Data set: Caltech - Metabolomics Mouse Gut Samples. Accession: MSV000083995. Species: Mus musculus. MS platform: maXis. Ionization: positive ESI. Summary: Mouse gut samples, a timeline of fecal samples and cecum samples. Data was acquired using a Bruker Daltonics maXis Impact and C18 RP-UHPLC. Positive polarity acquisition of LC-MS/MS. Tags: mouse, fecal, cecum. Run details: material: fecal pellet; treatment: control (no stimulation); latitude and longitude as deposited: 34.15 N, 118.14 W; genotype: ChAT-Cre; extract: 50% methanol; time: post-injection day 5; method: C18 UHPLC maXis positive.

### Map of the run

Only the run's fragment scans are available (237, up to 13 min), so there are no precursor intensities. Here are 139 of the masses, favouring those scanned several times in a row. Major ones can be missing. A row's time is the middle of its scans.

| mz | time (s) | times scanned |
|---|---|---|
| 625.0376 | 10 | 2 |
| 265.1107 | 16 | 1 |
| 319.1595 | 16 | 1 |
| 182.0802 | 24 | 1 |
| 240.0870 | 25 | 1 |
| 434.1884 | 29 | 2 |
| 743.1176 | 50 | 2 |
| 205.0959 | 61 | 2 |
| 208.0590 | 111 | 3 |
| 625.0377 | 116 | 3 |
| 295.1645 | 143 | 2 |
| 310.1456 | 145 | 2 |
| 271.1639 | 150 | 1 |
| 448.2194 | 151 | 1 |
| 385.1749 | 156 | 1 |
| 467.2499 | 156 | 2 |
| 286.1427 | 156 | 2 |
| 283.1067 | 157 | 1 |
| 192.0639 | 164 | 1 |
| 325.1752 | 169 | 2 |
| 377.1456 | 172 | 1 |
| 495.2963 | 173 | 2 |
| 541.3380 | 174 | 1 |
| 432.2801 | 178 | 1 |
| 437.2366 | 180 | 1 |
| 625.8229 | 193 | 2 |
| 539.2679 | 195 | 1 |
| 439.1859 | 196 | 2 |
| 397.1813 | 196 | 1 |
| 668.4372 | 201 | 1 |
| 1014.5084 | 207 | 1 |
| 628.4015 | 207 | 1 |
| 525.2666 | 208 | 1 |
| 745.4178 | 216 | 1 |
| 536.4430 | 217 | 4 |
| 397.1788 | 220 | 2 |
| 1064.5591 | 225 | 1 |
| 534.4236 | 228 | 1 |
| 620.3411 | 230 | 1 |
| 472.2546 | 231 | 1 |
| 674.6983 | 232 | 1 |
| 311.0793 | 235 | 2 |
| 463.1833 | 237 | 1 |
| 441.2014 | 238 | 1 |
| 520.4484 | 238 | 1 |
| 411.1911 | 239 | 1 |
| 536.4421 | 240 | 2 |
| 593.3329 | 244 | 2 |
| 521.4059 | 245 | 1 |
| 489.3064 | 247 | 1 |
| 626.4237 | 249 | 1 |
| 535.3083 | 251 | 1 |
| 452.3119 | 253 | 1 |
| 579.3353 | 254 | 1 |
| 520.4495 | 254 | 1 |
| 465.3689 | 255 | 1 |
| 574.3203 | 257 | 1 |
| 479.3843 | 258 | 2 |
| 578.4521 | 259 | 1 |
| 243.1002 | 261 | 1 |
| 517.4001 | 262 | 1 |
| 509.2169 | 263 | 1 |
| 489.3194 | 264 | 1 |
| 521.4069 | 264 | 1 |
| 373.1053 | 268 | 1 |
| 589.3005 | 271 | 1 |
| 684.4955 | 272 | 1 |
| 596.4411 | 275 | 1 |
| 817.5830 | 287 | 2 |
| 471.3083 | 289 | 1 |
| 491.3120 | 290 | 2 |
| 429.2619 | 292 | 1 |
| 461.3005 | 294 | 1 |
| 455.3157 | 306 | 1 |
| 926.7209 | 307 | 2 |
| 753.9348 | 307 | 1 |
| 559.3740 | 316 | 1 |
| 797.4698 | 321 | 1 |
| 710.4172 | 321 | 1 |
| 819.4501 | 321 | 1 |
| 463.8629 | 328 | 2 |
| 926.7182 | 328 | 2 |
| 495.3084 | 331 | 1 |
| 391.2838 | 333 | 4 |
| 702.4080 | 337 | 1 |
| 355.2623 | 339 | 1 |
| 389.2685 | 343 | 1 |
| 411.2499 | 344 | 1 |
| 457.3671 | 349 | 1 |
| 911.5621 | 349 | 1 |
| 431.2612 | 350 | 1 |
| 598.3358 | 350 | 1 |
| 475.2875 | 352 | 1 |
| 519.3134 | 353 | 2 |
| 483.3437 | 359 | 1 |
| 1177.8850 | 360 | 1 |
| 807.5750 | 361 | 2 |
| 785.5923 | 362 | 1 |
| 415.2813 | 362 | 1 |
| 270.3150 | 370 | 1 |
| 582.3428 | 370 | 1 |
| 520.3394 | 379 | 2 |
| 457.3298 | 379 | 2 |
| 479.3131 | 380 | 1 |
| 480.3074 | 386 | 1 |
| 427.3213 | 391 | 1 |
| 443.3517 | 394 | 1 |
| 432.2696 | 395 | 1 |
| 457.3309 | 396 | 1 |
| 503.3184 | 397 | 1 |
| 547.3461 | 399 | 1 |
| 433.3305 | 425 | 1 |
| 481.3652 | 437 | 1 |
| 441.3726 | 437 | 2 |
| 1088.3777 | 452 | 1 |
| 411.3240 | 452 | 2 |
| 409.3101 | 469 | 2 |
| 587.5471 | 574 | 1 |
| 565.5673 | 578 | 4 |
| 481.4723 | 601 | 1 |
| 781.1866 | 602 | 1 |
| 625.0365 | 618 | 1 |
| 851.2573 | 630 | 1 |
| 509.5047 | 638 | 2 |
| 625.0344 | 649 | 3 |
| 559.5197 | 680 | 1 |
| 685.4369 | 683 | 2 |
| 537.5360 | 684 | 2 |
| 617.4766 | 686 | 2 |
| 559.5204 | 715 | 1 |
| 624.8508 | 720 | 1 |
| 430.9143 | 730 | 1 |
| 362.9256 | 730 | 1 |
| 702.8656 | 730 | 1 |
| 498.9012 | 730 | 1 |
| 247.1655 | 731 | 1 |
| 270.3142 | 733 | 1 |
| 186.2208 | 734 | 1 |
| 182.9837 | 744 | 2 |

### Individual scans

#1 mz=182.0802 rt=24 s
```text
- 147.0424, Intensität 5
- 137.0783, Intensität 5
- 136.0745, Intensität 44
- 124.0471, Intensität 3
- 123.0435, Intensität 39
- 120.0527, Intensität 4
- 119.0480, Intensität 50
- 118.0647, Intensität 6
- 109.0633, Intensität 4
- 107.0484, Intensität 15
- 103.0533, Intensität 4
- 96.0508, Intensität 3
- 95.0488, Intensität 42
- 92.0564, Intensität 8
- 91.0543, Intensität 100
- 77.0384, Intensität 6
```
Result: Neutral formula C9H11NO3 ([M+H]+); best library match Tyrosine, SMILES NC(Cc1ccc(O)cc1)C(=O)O. Class: Organic acids and derivatives / Carboxylic acids and derivatives.
Assigned peaks:
  77.0384: C6H5+ phenyl
  91.0543: C7H7+ benzyl/tropylium
  95.0488: C6H7O+ from *c1ccc(O)cc1
  107.0484: C7H7O+ hydroxybenzyl
  119.0480: C8H7O+ (loss of CH5NO2)
  123.0435: C7H7O2+ (loss of C2H5NO)
  136.0745: C8H10NO+ tyrosine immonium

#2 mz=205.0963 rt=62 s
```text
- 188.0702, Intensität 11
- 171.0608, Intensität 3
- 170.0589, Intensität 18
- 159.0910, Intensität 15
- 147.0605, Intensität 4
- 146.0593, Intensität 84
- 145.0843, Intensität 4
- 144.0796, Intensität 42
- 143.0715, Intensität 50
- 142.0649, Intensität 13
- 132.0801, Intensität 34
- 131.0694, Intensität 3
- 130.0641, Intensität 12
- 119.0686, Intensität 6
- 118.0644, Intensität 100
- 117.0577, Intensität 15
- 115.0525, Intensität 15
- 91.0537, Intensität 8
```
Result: C11H12N2O2, seen as [M+H]+. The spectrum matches Tryptophan, NC(Cc1c[nH]c2ccccc12)C(=O)O (MSI level 2). Class: Indoles and derivatives.
Assigned peaks:
  91.0537: C7H7+
  115.0525: C9H7+ (loss of C2H6N2O2)
  117.0577: C8H7N+•
  118.0644: C8H8N+ from *c1c[nH]c2ccccc12
  130.0641: C9H8N+ indolylmethyl (quinolinium)
  132.0801: C9H10N+ from *Cc1c[nH]c2ccccc12
  142.0649: C10H8N+ (loss of CH5NO2)
  143.0715: C10H9N+•
  144.0796: C10H10N+ (loss of CH3NO2)
  146.0593: C9H8NO+ (loss of C2H5NO)
  159.0910: C10H11N2+ tryptophan immonium
  170.0589: C11H8NO+ (loss of H2O + NH3)
  188.0702: C11H10NO2+ (loss of NH3)

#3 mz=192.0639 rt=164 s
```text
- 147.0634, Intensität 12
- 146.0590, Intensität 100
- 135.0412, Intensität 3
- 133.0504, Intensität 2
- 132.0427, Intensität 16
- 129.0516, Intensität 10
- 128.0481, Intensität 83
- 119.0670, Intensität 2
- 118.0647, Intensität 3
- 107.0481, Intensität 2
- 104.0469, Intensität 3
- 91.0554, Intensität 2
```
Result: (2-oxo-2,3-dihydro-1H-indol-3-yl)acetic acid, C10H9NO3, [M+H]+, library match (level 2). SMILES C(=O)(O)CC1C(O)=Nc2ccccc21.
Assigned peaks:
  118.0647: C8H8N+ (loss of C2H2O3)
  128.0481: C9H6N+ (loss of CH2O2 + H2O)
  132.0427: C8H6NO+ from *C1C(O)=Nc2ccccc21
  146.0590: C9H8NO+ (loss of CH2O2)

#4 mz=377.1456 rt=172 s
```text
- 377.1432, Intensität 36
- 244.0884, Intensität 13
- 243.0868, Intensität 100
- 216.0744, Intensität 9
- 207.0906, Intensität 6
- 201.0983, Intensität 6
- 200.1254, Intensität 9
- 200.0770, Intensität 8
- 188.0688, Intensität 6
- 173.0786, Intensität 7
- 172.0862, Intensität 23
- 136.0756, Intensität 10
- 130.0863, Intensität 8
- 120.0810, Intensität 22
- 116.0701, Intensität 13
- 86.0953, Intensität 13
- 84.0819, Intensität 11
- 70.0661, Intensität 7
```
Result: [M+H]+ of C17H20N4O6, probably Riboflavin, Cc1cc2nc3c(=O)[nH]c(=O)nc-3n(CC(O)C(O)C(O)CO)c2cc1C. Confidence 0.85. Class: Pteridines and derivatives.
Chance of each structure for C17H20N4O6 [M+H]+:
  Riboflavin, Cc1cc2nc3c(=O)[nH]c(=O)nc-3n(CC(O)C(O)C(O)CO)c2cc1C 0.85
  other 0.15
Assigned peaks:
  86.0953: C5H12N+
  116.0701: C5H10NO2+
  120.0810: C8H10N+
  130.0863: C6H12NO2+
  136.0756: C8H10NO+
  172.0862: C10H10N3+
  188.0688: C11H10NO2+
  207.0906: C14H11N2+
  216.0744: C11H10N3O2+
  243.0868: C12H11N4O2+ from *n1c2nc(=O)[nH]c(=O)c-2nc2cc(C)c(C)cc21
  377.1432: C17H21N4O6+ (precursor)

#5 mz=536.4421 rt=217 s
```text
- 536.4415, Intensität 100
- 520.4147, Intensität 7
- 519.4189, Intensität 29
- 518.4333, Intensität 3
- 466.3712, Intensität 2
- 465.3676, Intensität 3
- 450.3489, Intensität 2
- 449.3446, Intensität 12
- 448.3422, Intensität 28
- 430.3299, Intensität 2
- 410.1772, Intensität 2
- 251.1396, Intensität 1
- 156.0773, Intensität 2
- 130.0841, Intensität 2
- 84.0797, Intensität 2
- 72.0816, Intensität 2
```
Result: C31H58N3O4+; most likely C31H57N3O4 as [M+H]+. No structure assigned. Confidence 0.87.
Chance of each structure for C31H57N3O4 [M+H]+:
  CC(CCC(=O)NCCCNCCCCN)C1CCC2C3C(O)C(O)C4CC(O)CCC4(C)C3CCC12C (in silico) 0.13
  Spermidine-CA, CC(CCC(=O)NCCCNCCCCN)C1CCC2C3C(O)CC4CC(O)CCC4(C)C3CC(O)C12C (in silico) 0.03
  other 0.84
Assigned peaks:
  84.0797: C5H10N+
  448.3422: C27H46NO4+ (loss of C4H12N2)
  465.3676: C27H49N2O4+ (loss of C4H9N)
  536.4415: C31H58N3O4+ (precursor)

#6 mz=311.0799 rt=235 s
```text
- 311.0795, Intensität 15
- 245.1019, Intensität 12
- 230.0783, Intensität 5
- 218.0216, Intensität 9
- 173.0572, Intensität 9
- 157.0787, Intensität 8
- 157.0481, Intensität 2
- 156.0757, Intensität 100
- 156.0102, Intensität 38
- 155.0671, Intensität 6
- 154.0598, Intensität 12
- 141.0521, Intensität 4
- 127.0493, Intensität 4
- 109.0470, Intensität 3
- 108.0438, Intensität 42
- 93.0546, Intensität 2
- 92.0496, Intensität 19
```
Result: [M+H]+ of C12H14N4O4S, probably Sulfadimethoxine, COc1cc(NS(=O)(=O)c2ccc(N)cc2)nc(OC)n1. Confidence 0.79.
Chance of each structure for C12H14N4O4S [M+H]+:
  Sulfadimethoxine, COc1cc(NS(=O)(=O)c2ccc(N)cc2)nc(OC)n1 0.79
  sulphamoprine, COc1cc(OC)nc(NS(=O)(=O)c2ccc(N)cc2)n1 0.09
  Sulfadoxine, COc1ncnc(NS(=O)(=O)c2ccc(N)cc2)c1OC 0.05
  other 0.07
Assigned peaks:
  92.0496: C6H6N+ from *c1ccc(N)cc1
  108.0438: C6H6NO+
  127.0493: C5H7N2O2+
  154.0598: C6H8N3O2+ from *Nc1cc(OC)nc(OC)n1
  156.0102: C6H6NO2S+ from *S(=O)(=O)c1ccc(N)cc1
  156.0757: C6H10N3O2+ from *Nc1cc(OC)nc(OC)n1
  218.0216: C6H8N3O4S+ from *S(=O)(=O)Nc1cc(OC)nc(OC)n1
  245.1019: C12H13N4O2+ (loss of H2O2S)
  311.0795: C12H15N4O4S+ (precursor)

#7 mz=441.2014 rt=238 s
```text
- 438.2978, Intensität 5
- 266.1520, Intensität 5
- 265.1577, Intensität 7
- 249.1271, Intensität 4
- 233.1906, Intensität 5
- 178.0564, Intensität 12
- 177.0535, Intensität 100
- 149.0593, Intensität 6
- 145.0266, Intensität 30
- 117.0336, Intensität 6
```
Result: [M+H]+ of C24H28N2O6. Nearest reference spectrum Diferuloyl putrescine, C(=CC(=O)NCCCCNC(=O)C=Cc1ccc(O)c(OC)c1)c1ccc(O)c(OC)c1; the fit is partial, so an isomer is as likely.
Assigned peaks:
  117.0336: C8H5O+
  145.0266: C9H5O2+
  149.0593: C9H9O2+
  177.0535: C10H9O3+
  249.1271: C18H17O+
  265.1577: C19H21O+
  266.1520: C18H20NO+

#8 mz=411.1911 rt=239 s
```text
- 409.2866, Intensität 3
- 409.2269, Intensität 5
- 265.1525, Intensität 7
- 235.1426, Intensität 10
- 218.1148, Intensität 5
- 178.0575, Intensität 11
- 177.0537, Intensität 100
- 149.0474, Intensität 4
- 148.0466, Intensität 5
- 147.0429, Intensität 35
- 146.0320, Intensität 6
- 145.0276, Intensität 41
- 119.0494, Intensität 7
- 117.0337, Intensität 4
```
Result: [M+H]+ of C23H26N2O5, probably COc1cc(C=CC(=O)NCCCCNC(=O)C=Cc2ccc(O)cc2)ccc1O. Confidence 0.72. Class: Cinnamic acids and derivatives.
Chance of each structure for C23H26N2O5 [M+H]+:
  COc1cc(C=CC(=O)NCCCCNC(=O)C=Cc2ccc(O)cc2)ccc1O 0.72
  Coumaroyl feruloylputrescine, COc1cc(C=CC(=O)N(CCCCN)C(=O)C=Cc2ccc(O)cc2)ccc1O 0.04
  other 0.24
Assigned peaks:
  119.0494: C8H7O+ from *C=Cc1ccc(O)cc1
  145.0276: C9H5O2+
  147.0429: C9H7O2+ coumaroyl acylium
  177.0537: C10H9O3+ feruloyl acylium
  218.1148: C13H16NO2+ from *CCCCNC(=O)C=Cc1ccc(O)cc1
  235.1426: C13H19N2O2+ from *NCCCCNC(=O)C=Cc1ccc(O)cc1
  265.1525: C14H21N2O3+

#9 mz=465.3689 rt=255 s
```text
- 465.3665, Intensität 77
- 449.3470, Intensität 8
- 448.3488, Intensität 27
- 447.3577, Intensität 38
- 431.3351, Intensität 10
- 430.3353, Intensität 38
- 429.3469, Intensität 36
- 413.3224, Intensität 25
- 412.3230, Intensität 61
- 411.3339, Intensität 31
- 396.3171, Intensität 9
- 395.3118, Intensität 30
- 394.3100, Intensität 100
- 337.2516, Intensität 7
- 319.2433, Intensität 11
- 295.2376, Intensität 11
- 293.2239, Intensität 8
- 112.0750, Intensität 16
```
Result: 1,3-diaminopropane-CA, CC(CCC(=O)NCCCN)C1CCC2C3C(O)CC4CC(O)CCC4(C)C3CC(O)C12C or a close isomer (C27H48N2O4, [M+H]+). Confidence 0.92. Class: Steroids and steroid derivatives.
Chance of each structure for C27H48N2O4 [M+H]+:
  1,3-diaminopropane-CA, CC(CCC(=O)NCCCN)C1CCC2C3C(O)CC4CC(O)CCC4(C)C3CC(O)C12C 0.36
  CC(CCC(=O)NCCCN)C1CCC2C3C(O)C(O)C4CC(O)CCC4(C)C3CCC12C (in silico) 0.03
  other 0.61
Assigned peaks:
  112.0750: C6H10NO+
  295.2376: C17H31N2O2+
  337.2516: C24H33O+
  394.3100: C27H40NO+
  411.3339: C27H43N2O+ (loss of 3 H2O)
  429.3469: C27H45N2O2+ (loss of 2 H2O)
  431.3351: C27H45NO3+•
  447.3577: C27H47N2O3+ (loss of H2O)
  465.3665: C27H49N2O4+ (precursor)

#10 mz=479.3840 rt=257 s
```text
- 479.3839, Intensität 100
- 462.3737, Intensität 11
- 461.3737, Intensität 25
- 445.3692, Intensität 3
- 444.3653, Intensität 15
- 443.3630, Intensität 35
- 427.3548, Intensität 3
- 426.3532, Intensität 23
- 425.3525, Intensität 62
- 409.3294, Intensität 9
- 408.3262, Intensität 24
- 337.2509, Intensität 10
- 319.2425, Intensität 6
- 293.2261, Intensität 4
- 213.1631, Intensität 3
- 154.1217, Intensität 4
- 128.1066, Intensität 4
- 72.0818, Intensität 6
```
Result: Level 3: C28H50N2O4 | [M+H]+ | Putrescine-CA or isomer | C12C(O)CC3CC(O)CCC3(C)C1CC(O)C1(C)C(C(C)CCC(=O)NCCCCN)CCC21.
Assigned peaks:
  128.1066: C7H14NO+
  154.1217: C9H16NO+
  213.1631: C16H21+
  408.3262: C28H42NO+
  425.3525: C28H45N2O+ (loss of 3 H2O)
  443.3630: C28H47N2O2+ (loss of 2 H2O)
  461.3737: C28H49N2O3+ (loss of H2O)
  479.3839: C28H51N2O4+ (precursor)

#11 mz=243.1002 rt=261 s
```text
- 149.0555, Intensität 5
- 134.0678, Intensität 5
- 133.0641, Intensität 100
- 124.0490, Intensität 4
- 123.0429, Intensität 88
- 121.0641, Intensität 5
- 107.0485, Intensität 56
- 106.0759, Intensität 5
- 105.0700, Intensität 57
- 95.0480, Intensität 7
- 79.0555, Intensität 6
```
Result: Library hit: Equol; C15H14O3; [M+H]+; Oc1ccc(C2COc3cc(O)ccc3C2)cc1.
Assigned peaks:
  95.0480: C6H7O+ from *c1ccc(O)cc1
  105.0700: C8H9+
  107.0485: C7H7O+ hydroxybenzyl
  121.0641: C8H9O+
  123.0429: C7H7O2+
  133.0641: C9H9O+

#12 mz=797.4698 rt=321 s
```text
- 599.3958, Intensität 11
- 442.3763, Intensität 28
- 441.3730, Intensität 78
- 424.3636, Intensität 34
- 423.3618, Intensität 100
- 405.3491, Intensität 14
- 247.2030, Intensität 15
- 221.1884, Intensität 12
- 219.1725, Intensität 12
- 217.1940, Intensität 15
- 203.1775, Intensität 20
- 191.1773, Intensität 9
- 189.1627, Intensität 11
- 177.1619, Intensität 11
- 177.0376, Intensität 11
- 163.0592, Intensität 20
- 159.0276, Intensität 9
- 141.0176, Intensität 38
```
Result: Tentatively Soyasaponin III, CC1(C)CC(O)C2(C)CCC3(C)C(=CCC4C5(C)CCC(OC6OC(C(=O)O)C(O)C(O)C6OC6OC(CO)C(O)C(O)C6O)C(C)(CO)C5CCC43C)C2C1 or a related isomer (C42H68O14, [M+H]+). Confidence 0.69. Class: Prenol lipids.
Assigned peaks:
  141.0176: C6H5O4+
  159.0276: C6H7O5+
  163.0592: C6H11O5+
  177.0376: C6H9O6+
  177.1619: C13H21+
  189.1627: C14H21+
  191.1773: C14H23+
  203.1775: C15H23+
  217.1940: C16H25+
  219.1725: C15H23O+
  221.1884: C15H25O+
  247.2030: C17H27O+
  405.3491: C30H45+
  423.3618: C30H47O+
  441.3730: C30H49O2+
  599.3958: C29H59O12+

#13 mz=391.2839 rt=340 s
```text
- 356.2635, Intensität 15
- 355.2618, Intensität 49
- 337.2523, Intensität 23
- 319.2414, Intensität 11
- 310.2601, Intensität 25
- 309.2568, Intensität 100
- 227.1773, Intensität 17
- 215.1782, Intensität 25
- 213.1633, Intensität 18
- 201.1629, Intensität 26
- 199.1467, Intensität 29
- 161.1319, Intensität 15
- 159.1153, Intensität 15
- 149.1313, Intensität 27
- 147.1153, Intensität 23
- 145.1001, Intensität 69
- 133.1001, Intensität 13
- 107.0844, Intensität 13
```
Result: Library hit: 12-Ketolithocholic acid; C24H38O4; [M+H]+; CC(CCC(=O)O)C1CCC2C3CCC4CC(O)CCC4(C)C3CC(=O)C12C.
Assigned peaks:
  107.0844: C8H11+
  133.1001: C10H13+
  145.1001: C11H13+
  147.1153: C11H15+
  149.1313: C11H17+
  159.1153: C12H15+
  161.1319: C12H17+
  199.1467: C15H19+
  201.1629: C15H21+
  213.1633: C16H21+
  215.1782: C16H23+
  227.1773: C17H23+
  309.2568: C23H33+
  319.2414: C24H31+
  337.2523: C24H33O+ (loss of 3 H2O)
  355.2618: C24H35O2+ (loss of 2 H2O)

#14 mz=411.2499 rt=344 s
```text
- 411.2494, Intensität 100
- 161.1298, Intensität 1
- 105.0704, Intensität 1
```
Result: [M+Na]+ of C24H36O4; best candidate, uncertain: 3,12-Diketocholanic acid, CC(CCC(=O)O)C1CCC2C3CCC4CC(=O)CCC4(C)C3CC(=O)C12C. Confidence 0.63. Class: Steroids and steroid derivatives. Another ion of the same compound would help confirm this.
Assigned peaks:
  105.0704: C8H9+
  411.2494: C24H36NaO4+ (precursor)

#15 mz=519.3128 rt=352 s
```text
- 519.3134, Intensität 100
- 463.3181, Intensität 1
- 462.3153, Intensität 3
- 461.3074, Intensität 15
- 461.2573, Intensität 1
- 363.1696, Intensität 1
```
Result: [M+Na]+ of C24H48O10; best candidate, uncertain: CCCCCCCCOCCOCCOCCOCCOCCOCCOCCOCC(=O)O. Confidence 0.60. Class: Carboxylic acids and derivatives.
Chance of each structure for C24H48O10 [M+Na]+:
  CCCCCCCCOCCOCCOCCOCCOCCOCCOCCOCC(=O)O 0.60
  other 0.40

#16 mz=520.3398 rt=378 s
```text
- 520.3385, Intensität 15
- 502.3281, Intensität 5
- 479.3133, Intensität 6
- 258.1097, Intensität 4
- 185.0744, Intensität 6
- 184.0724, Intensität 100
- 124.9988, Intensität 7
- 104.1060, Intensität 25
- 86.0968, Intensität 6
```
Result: Level 3: LPC 18:2 | C26H50NO7P | [M+H]+.
Assigned peaks:
  86.0968: C5H12N+
  104.1060: C5H14NO+
  124.9988: C2H6O4P+
  184.0724: C5H15NO4P+
  479.3133: C24H48O7P+ (loss of C2H3N)
  502.3281: C26H49NO6P+ (loss of H2O)
  520.3385: C26H51NO7P+ (precursor)

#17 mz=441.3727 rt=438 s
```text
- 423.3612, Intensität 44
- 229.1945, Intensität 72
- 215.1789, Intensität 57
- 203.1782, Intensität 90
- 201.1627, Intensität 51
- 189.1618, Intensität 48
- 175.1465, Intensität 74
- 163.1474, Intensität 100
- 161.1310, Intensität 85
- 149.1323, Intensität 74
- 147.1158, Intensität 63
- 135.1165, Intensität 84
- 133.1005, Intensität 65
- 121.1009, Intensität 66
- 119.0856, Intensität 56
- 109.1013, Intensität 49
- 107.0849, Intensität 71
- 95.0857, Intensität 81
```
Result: Level 2: Soyaspongenol C | C30H48O2 | [M+H]+ | CC1(C)C=CC2(C)CCC3(C)C(=CCC4C5(C)CCC(O)C(C)(CO)C5CCC43C)C2C1.
Assigned peaks:
  95.0857: C7H11+
  107.0849: C8H11+
  109.1013: C8H13+
  119.0856: C9H11+
  121.1009: C9H13+
  133.1005: C10H13+
  135.1165: C10H15+
  147.1158: C11H15+
  149.1323: C11H17+
  161.1310: C12H17+
  163.1474: C12H19+
  175.1465: C13H19+
  189.1618: C14H21+
  201.1627: C15H21+
  203.1782: C15H23+
  215.1789: C16H23+
  229.1945: C17H25+
  423.3612: C30H47O+ (loss of H2O)

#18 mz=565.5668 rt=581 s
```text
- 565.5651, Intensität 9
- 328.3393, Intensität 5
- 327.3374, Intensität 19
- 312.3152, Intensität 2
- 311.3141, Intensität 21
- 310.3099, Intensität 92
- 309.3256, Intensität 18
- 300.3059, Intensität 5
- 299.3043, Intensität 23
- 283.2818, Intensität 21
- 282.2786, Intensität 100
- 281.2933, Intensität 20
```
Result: Likely N-[2-(hexadecanoylamino)ethyl]octadecanamide, CCCCCCCCCCCCCCCCCC(=O)NCCNC(=O)CCCCCCCCCCCCCCC or a close isomer (C36H72N2O2, [M+H]+). Confidence 0.73. Class: Fatty Acyls.
Assigned peaks:
  281.2933: C18H37N2+
  282.2786: C18H36NO+
  299.3043: C18H39N2O+
  309.3256: C20H41N2+
  310.3099: C20H40NO+
  327.3374: C20H43N2O+
  565.5651: C36H73N2O2+ (precursor)

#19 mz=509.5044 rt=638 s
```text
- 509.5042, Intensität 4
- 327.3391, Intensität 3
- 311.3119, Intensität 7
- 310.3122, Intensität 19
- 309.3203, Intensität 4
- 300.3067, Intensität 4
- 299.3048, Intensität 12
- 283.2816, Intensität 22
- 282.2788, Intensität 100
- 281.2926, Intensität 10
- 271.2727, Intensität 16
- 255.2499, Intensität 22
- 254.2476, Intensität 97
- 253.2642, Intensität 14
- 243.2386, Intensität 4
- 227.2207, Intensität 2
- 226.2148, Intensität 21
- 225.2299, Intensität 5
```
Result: Tentatively N-[2-(tetradecanoylamino)ethyl]hexadecanamide, CCCCCCCCCCCCCCCC(=O)NCCNC(=O)CCCCCCCCCCCCC or a related isomer (C32H64N2O2, [M+H]+). Confidence 0.50. Class: Fatty Acyls.
Assigned peaks:
  225.2299: C14H29N2+
  226.2148: C14H28NO+
  253.2642: C16H33N2+
  254.2476: C16H32NO+
  271.2727: C16H35N2O+
  281.2926: C18H37N2+
  282.2788: C18H36NO+
  299.3048: C18H39N2O+
  509.5042: C32H65N2O2+ (precursor)

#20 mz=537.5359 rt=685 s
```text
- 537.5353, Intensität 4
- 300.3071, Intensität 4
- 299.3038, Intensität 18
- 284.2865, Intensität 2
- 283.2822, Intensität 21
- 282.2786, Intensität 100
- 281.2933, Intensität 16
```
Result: Tentatively N-[2-(hexadecanoylamino)ethyl]hexadecanamide, CCCCCCCCCCCCCCCC(=O)NCCNC(=O)CCCCCCCCCCCCCCC or a related isomer (C34H68N2O2, [M+H]+). Confidence 0.68. Class: Fatty Acyls.
Assigned peaks:
  281.2933: C18H37N2+
  282.2786: C18H36NO+
  299.3038: C18H39N2O+
  537.5353: C34H69N2O2+ (precursor)

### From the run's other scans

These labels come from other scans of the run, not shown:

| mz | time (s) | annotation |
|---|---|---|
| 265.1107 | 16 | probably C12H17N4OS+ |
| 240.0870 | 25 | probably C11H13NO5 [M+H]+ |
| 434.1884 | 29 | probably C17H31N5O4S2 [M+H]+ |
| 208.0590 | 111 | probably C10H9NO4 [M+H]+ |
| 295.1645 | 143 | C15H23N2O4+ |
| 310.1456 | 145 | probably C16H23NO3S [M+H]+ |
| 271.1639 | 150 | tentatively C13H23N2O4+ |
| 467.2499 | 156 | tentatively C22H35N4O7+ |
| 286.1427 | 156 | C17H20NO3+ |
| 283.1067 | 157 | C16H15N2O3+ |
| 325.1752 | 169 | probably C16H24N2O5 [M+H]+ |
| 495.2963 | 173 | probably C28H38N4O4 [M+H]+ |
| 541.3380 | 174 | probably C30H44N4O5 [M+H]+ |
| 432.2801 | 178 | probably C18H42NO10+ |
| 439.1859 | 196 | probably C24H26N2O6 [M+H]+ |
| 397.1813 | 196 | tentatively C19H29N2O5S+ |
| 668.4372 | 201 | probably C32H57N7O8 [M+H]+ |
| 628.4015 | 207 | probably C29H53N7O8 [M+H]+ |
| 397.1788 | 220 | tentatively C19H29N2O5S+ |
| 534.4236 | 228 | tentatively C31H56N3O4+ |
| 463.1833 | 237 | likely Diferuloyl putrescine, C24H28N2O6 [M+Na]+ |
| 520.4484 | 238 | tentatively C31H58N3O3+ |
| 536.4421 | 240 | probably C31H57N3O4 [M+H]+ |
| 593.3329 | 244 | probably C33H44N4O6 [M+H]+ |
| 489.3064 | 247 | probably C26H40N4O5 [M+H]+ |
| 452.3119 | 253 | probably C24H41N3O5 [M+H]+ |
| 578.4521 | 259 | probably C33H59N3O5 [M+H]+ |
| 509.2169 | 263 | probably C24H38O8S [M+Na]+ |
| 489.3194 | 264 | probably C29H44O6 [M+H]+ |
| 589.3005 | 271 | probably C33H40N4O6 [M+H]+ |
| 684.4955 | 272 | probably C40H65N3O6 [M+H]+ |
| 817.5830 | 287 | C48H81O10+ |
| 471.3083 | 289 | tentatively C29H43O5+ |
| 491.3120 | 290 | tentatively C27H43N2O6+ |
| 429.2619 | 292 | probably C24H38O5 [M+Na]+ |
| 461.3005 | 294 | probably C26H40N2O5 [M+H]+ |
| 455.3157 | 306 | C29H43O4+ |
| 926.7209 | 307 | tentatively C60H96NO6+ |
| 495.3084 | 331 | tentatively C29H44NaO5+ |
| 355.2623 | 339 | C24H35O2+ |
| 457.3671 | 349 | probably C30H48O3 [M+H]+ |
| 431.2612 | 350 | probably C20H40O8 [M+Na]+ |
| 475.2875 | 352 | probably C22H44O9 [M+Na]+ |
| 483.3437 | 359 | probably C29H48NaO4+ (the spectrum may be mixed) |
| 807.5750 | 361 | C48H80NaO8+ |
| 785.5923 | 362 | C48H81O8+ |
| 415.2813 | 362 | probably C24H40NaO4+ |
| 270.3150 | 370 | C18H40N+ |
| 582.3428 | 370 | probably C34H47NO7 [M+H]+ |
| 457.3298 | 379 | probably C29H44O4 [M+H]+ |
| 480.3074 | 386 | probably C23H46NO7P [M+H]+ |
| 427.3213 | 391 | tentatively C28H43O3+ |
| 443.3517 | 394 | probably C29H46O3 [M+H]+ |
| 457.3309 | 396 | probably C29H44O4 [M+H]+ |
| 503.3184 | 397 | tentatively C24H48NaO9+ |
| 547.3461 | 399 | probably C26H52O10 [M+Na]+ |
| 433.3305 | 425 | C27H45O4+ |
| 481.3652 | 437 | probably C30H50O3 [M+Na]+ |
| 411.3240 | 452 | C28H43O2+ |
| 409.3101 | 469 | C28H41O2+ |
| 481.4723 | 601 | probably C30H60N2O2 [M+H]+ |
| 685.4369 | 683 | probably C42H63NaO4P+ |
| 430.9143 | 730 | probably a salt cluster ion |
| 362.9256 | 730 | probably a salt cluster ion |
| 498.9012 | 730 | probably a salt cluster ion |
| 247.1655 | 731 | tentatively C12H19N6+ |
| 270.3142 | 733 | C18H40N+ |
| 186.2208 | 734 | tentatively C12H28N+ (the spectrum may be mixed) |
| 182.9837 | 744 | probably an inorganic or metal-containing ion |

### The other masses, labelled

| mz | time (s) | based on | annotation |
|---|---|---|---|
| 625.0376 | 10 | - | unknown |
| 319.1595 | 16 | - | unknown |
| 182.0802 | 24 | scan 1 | putatively Tyrosine, C9H11NO3 [M+H]+ |
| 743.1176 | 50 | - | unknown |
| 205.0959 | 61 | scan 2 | putatively Tryptophan, C11H12N2O2 [M+H]+ |
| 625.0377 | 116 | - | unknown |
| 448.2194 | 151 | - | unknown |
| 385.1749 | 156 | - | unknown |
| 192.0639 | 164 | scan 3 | putatively (2-oxo-2,3-dihydro-1H-indol-3-yl)acetic acid, C10H9NO3 [M+H]+ |
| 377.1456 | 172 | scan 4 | likely Riboflavin, C17H20N4O6 [M+H]+ |
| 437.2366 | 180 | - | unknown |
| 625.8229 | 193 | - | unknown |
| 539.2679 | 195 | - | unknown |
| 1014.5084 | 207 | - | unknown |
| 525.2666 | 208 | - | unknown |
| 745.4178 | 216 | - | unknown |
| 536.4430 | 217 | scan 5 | probably C31H57N3O4 [M+H]+ |
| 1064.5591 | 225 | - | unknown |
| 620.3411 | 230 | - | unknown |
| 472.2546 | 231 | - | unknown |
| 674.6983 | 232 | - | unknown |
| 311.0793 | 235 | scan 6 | likely Sulfadimethoxine, C12H14N4O4S [M+H]+, often an added standard |
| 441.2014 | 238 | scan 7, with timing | probably [M+H]+ of the molecule that gives 463.1833 (likely Diferuloyl putrescine) |
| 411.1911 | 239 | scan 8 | likely COc1cc(C=CC(=O)NCCCCNC(=O)C=Cc2ccc(O)cc2)ccc1O, C23H26N2O5 [M+H]+ |
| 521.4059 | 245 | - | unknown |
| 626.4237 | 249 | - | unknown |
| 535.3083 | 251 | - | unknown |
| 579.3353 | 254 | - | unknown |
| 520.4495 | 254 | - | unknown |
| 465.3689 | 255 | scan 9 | 1,3-diaminopropane-CA or an isomer, C27H48N2O4 [M+H]+ |
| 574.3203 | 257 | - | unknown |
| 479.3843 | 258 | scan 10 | tentatively Putrescine-CA or an isomer, C28H50N2O4 [M+H]+ |
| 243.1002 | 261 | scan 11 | putatively Equol, C15H14O3 [M+H]+ |
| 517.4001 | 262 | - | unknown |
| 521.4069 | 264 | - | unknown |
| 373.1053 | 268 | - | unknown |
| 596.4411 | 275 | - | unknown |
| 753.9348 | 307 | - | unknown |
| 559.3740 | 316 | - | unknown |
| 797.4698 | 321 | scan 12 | tentatively Soyasaponin III or an isomer, C42H68O14 [M+H]+ |
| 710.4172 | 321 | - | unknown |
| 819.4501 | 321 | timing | probably [M+Na]+ of the molecule that gives 797.4698 (tentatively Soyasaponin III or an isomer) |
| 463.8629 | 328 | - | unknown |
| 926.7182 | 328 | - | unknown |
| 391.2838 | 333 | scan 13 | putatively 12-Ketolithocholic acid, C24H38O4 [M+H]+ |
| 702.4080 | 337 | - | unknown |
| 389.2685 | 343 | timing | probably [M+H]+ of the molecule that gives 411.2499 (tentatively 3,12-Diketocholanic acid) |
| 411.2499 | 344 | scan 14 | tentatively 3,12-Diketocholanic acid, C24H36O4 [M+Na]+ |
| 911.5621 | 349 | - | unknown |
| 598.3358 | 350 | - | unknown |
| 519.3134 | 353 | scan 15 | tentatively CCCCCCCCOCCOCCOCCOCCOCCOCCOCCOCC(=O)O, C24H48O10 [M+Na]+, usually a lab contaminant |
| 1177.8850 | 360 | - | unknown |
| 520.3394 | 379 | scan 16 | LPC 18:2, C26H50NO7P [M+H]+ |
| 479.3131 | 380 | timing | probably [M+Na]+ of the molecule that gives 457.3298 (C29H44O4) |
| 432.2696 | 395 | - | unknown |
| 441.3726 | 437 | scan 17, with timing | putatively Soyaspongenol C, C30H48O2 [M+H]+, though it may just be [M+H-H2O]+ of the molecule that gives 481.3652 (C30H50O3) |
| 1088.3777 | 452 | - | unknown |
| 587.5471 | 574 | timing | probably [M+Na]+ of the molecule that gives 565.5673 (likely N-[2-(hexadecanoylamino)ethyl]octadecanamide or an isomer), usually a lab contaminant |
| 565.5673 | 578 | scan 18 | likely N-[2-(hexadecanoylamino)ethyl]octadecanamide or an isomer, C36H72N2O2 [M+H]+, usually a lab contaminant |
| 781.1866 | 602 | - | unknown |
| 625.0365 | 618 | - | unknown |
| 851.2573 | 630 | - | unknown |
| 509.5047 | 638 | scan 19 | tentatively N-[2-(tetradecanoylamino)ethyl]hexadecanamide or an isomer, C32H64N2O2 [M+H]+, usually a lab contaminant |
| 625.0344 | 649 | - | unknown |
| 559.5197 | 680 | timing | probably [M+Na]+ of the molecule that gives 537.5360 (tentatively N-[2-(hexadecanoylamino)ethyl]hexadecanamide or an isomer), usually a lab contaminant |
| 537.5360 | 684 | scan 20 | tentatively N-[2-(hexadecanoylamino)ethyl]hexadecanamide or an isomer, C34H68N2O2 [M+H]+, usually a lab contaminant |
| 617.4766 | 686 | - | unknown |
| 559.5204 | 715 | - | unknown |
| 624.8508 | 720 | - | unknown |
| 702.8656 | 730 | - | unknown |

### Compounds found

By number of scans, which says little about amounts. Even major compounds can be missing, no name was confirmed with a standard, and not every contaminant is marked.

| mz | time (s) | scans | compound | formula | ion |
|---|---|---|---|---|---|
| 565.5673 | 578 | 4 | likely N-[2-(hexadecanoylamino)ethyl]octadecanamide or an isomer, usually a lab contaminant | C36H72N2O2 | [M+H]+ |
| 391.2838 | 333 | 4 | putatively 12-Ketolithocholic acid | C24H38O4 | [M+H]+ |
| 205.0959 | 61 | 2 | putatively Tryptophan | C11H12N2O2 | [M+H]+ |
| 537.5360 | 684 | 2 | tentatively N-[2-(hexadecanoylamino)ethyl]hexadecanamide or an isomer, usually a lab contaminant | C34H68N2O2 | [M+H]+ |
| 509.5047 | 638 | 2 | tentatively N-[2-(tetradecanoylamino)ethyl]hexadecanamide or an isomer, usually a lab contaminant | C32H64N2O2 | [M+H]+ |
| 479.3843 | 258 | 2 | tentatively Putrescine-CA or an isomer | C28H50N2O4 | [M+H]+ |
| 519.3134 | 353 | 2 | tentatively CCCCCCCCOCCOCCOCCOCCOCCOCCOCCOCC(=O)O, usually a lab contaminant | C24H48O10 | [M+Na]+ |
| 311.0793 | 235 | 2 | likely Sulfadimethoxine, often an added standard | C12H14N4O4S | [M+H]+ |
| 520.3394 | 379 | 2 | LPC 18:2 | C26H50NO7P | [M+H]+ |
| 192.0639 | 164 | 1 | putatively (2-oxo-2,3-dihydro-1H-indol-3-yl)acetic acid | C10H9NO3 | [M+H]+ |
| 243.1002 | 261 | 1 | putatively Equol | C15H14O3 | [M+H]+ |
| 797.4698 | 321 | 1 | tentatively Soyasaponin III or an isomer | C42H68O14 | [M+H]+ |
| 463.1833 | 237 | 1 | likely Diferuloyl putrescine | C24H28N2O6 | [M+Na]+ |
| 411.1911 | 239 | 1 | likely COc1cc(C=CC(=O)NCCCCNC(=O)C=Cc2ccc(O)cc2)ccc1O | C23H26N2O5 | [M+H]+ |
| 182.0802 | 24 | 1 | putatively Tyrosine | C9H11NO3 | [M+H]+ |
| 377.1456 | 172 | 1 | likely Riboflavin | C17H20N4O6 | [M+H]+ |
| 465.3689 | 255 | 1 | 1,3-diaminopropane-CA or an isomer | C27H48N2O4 | [M+H]+ |
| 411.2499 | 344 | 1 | tentatively 3,12-Diketocholanic acid | C24H36O4 | [M+Na]+ |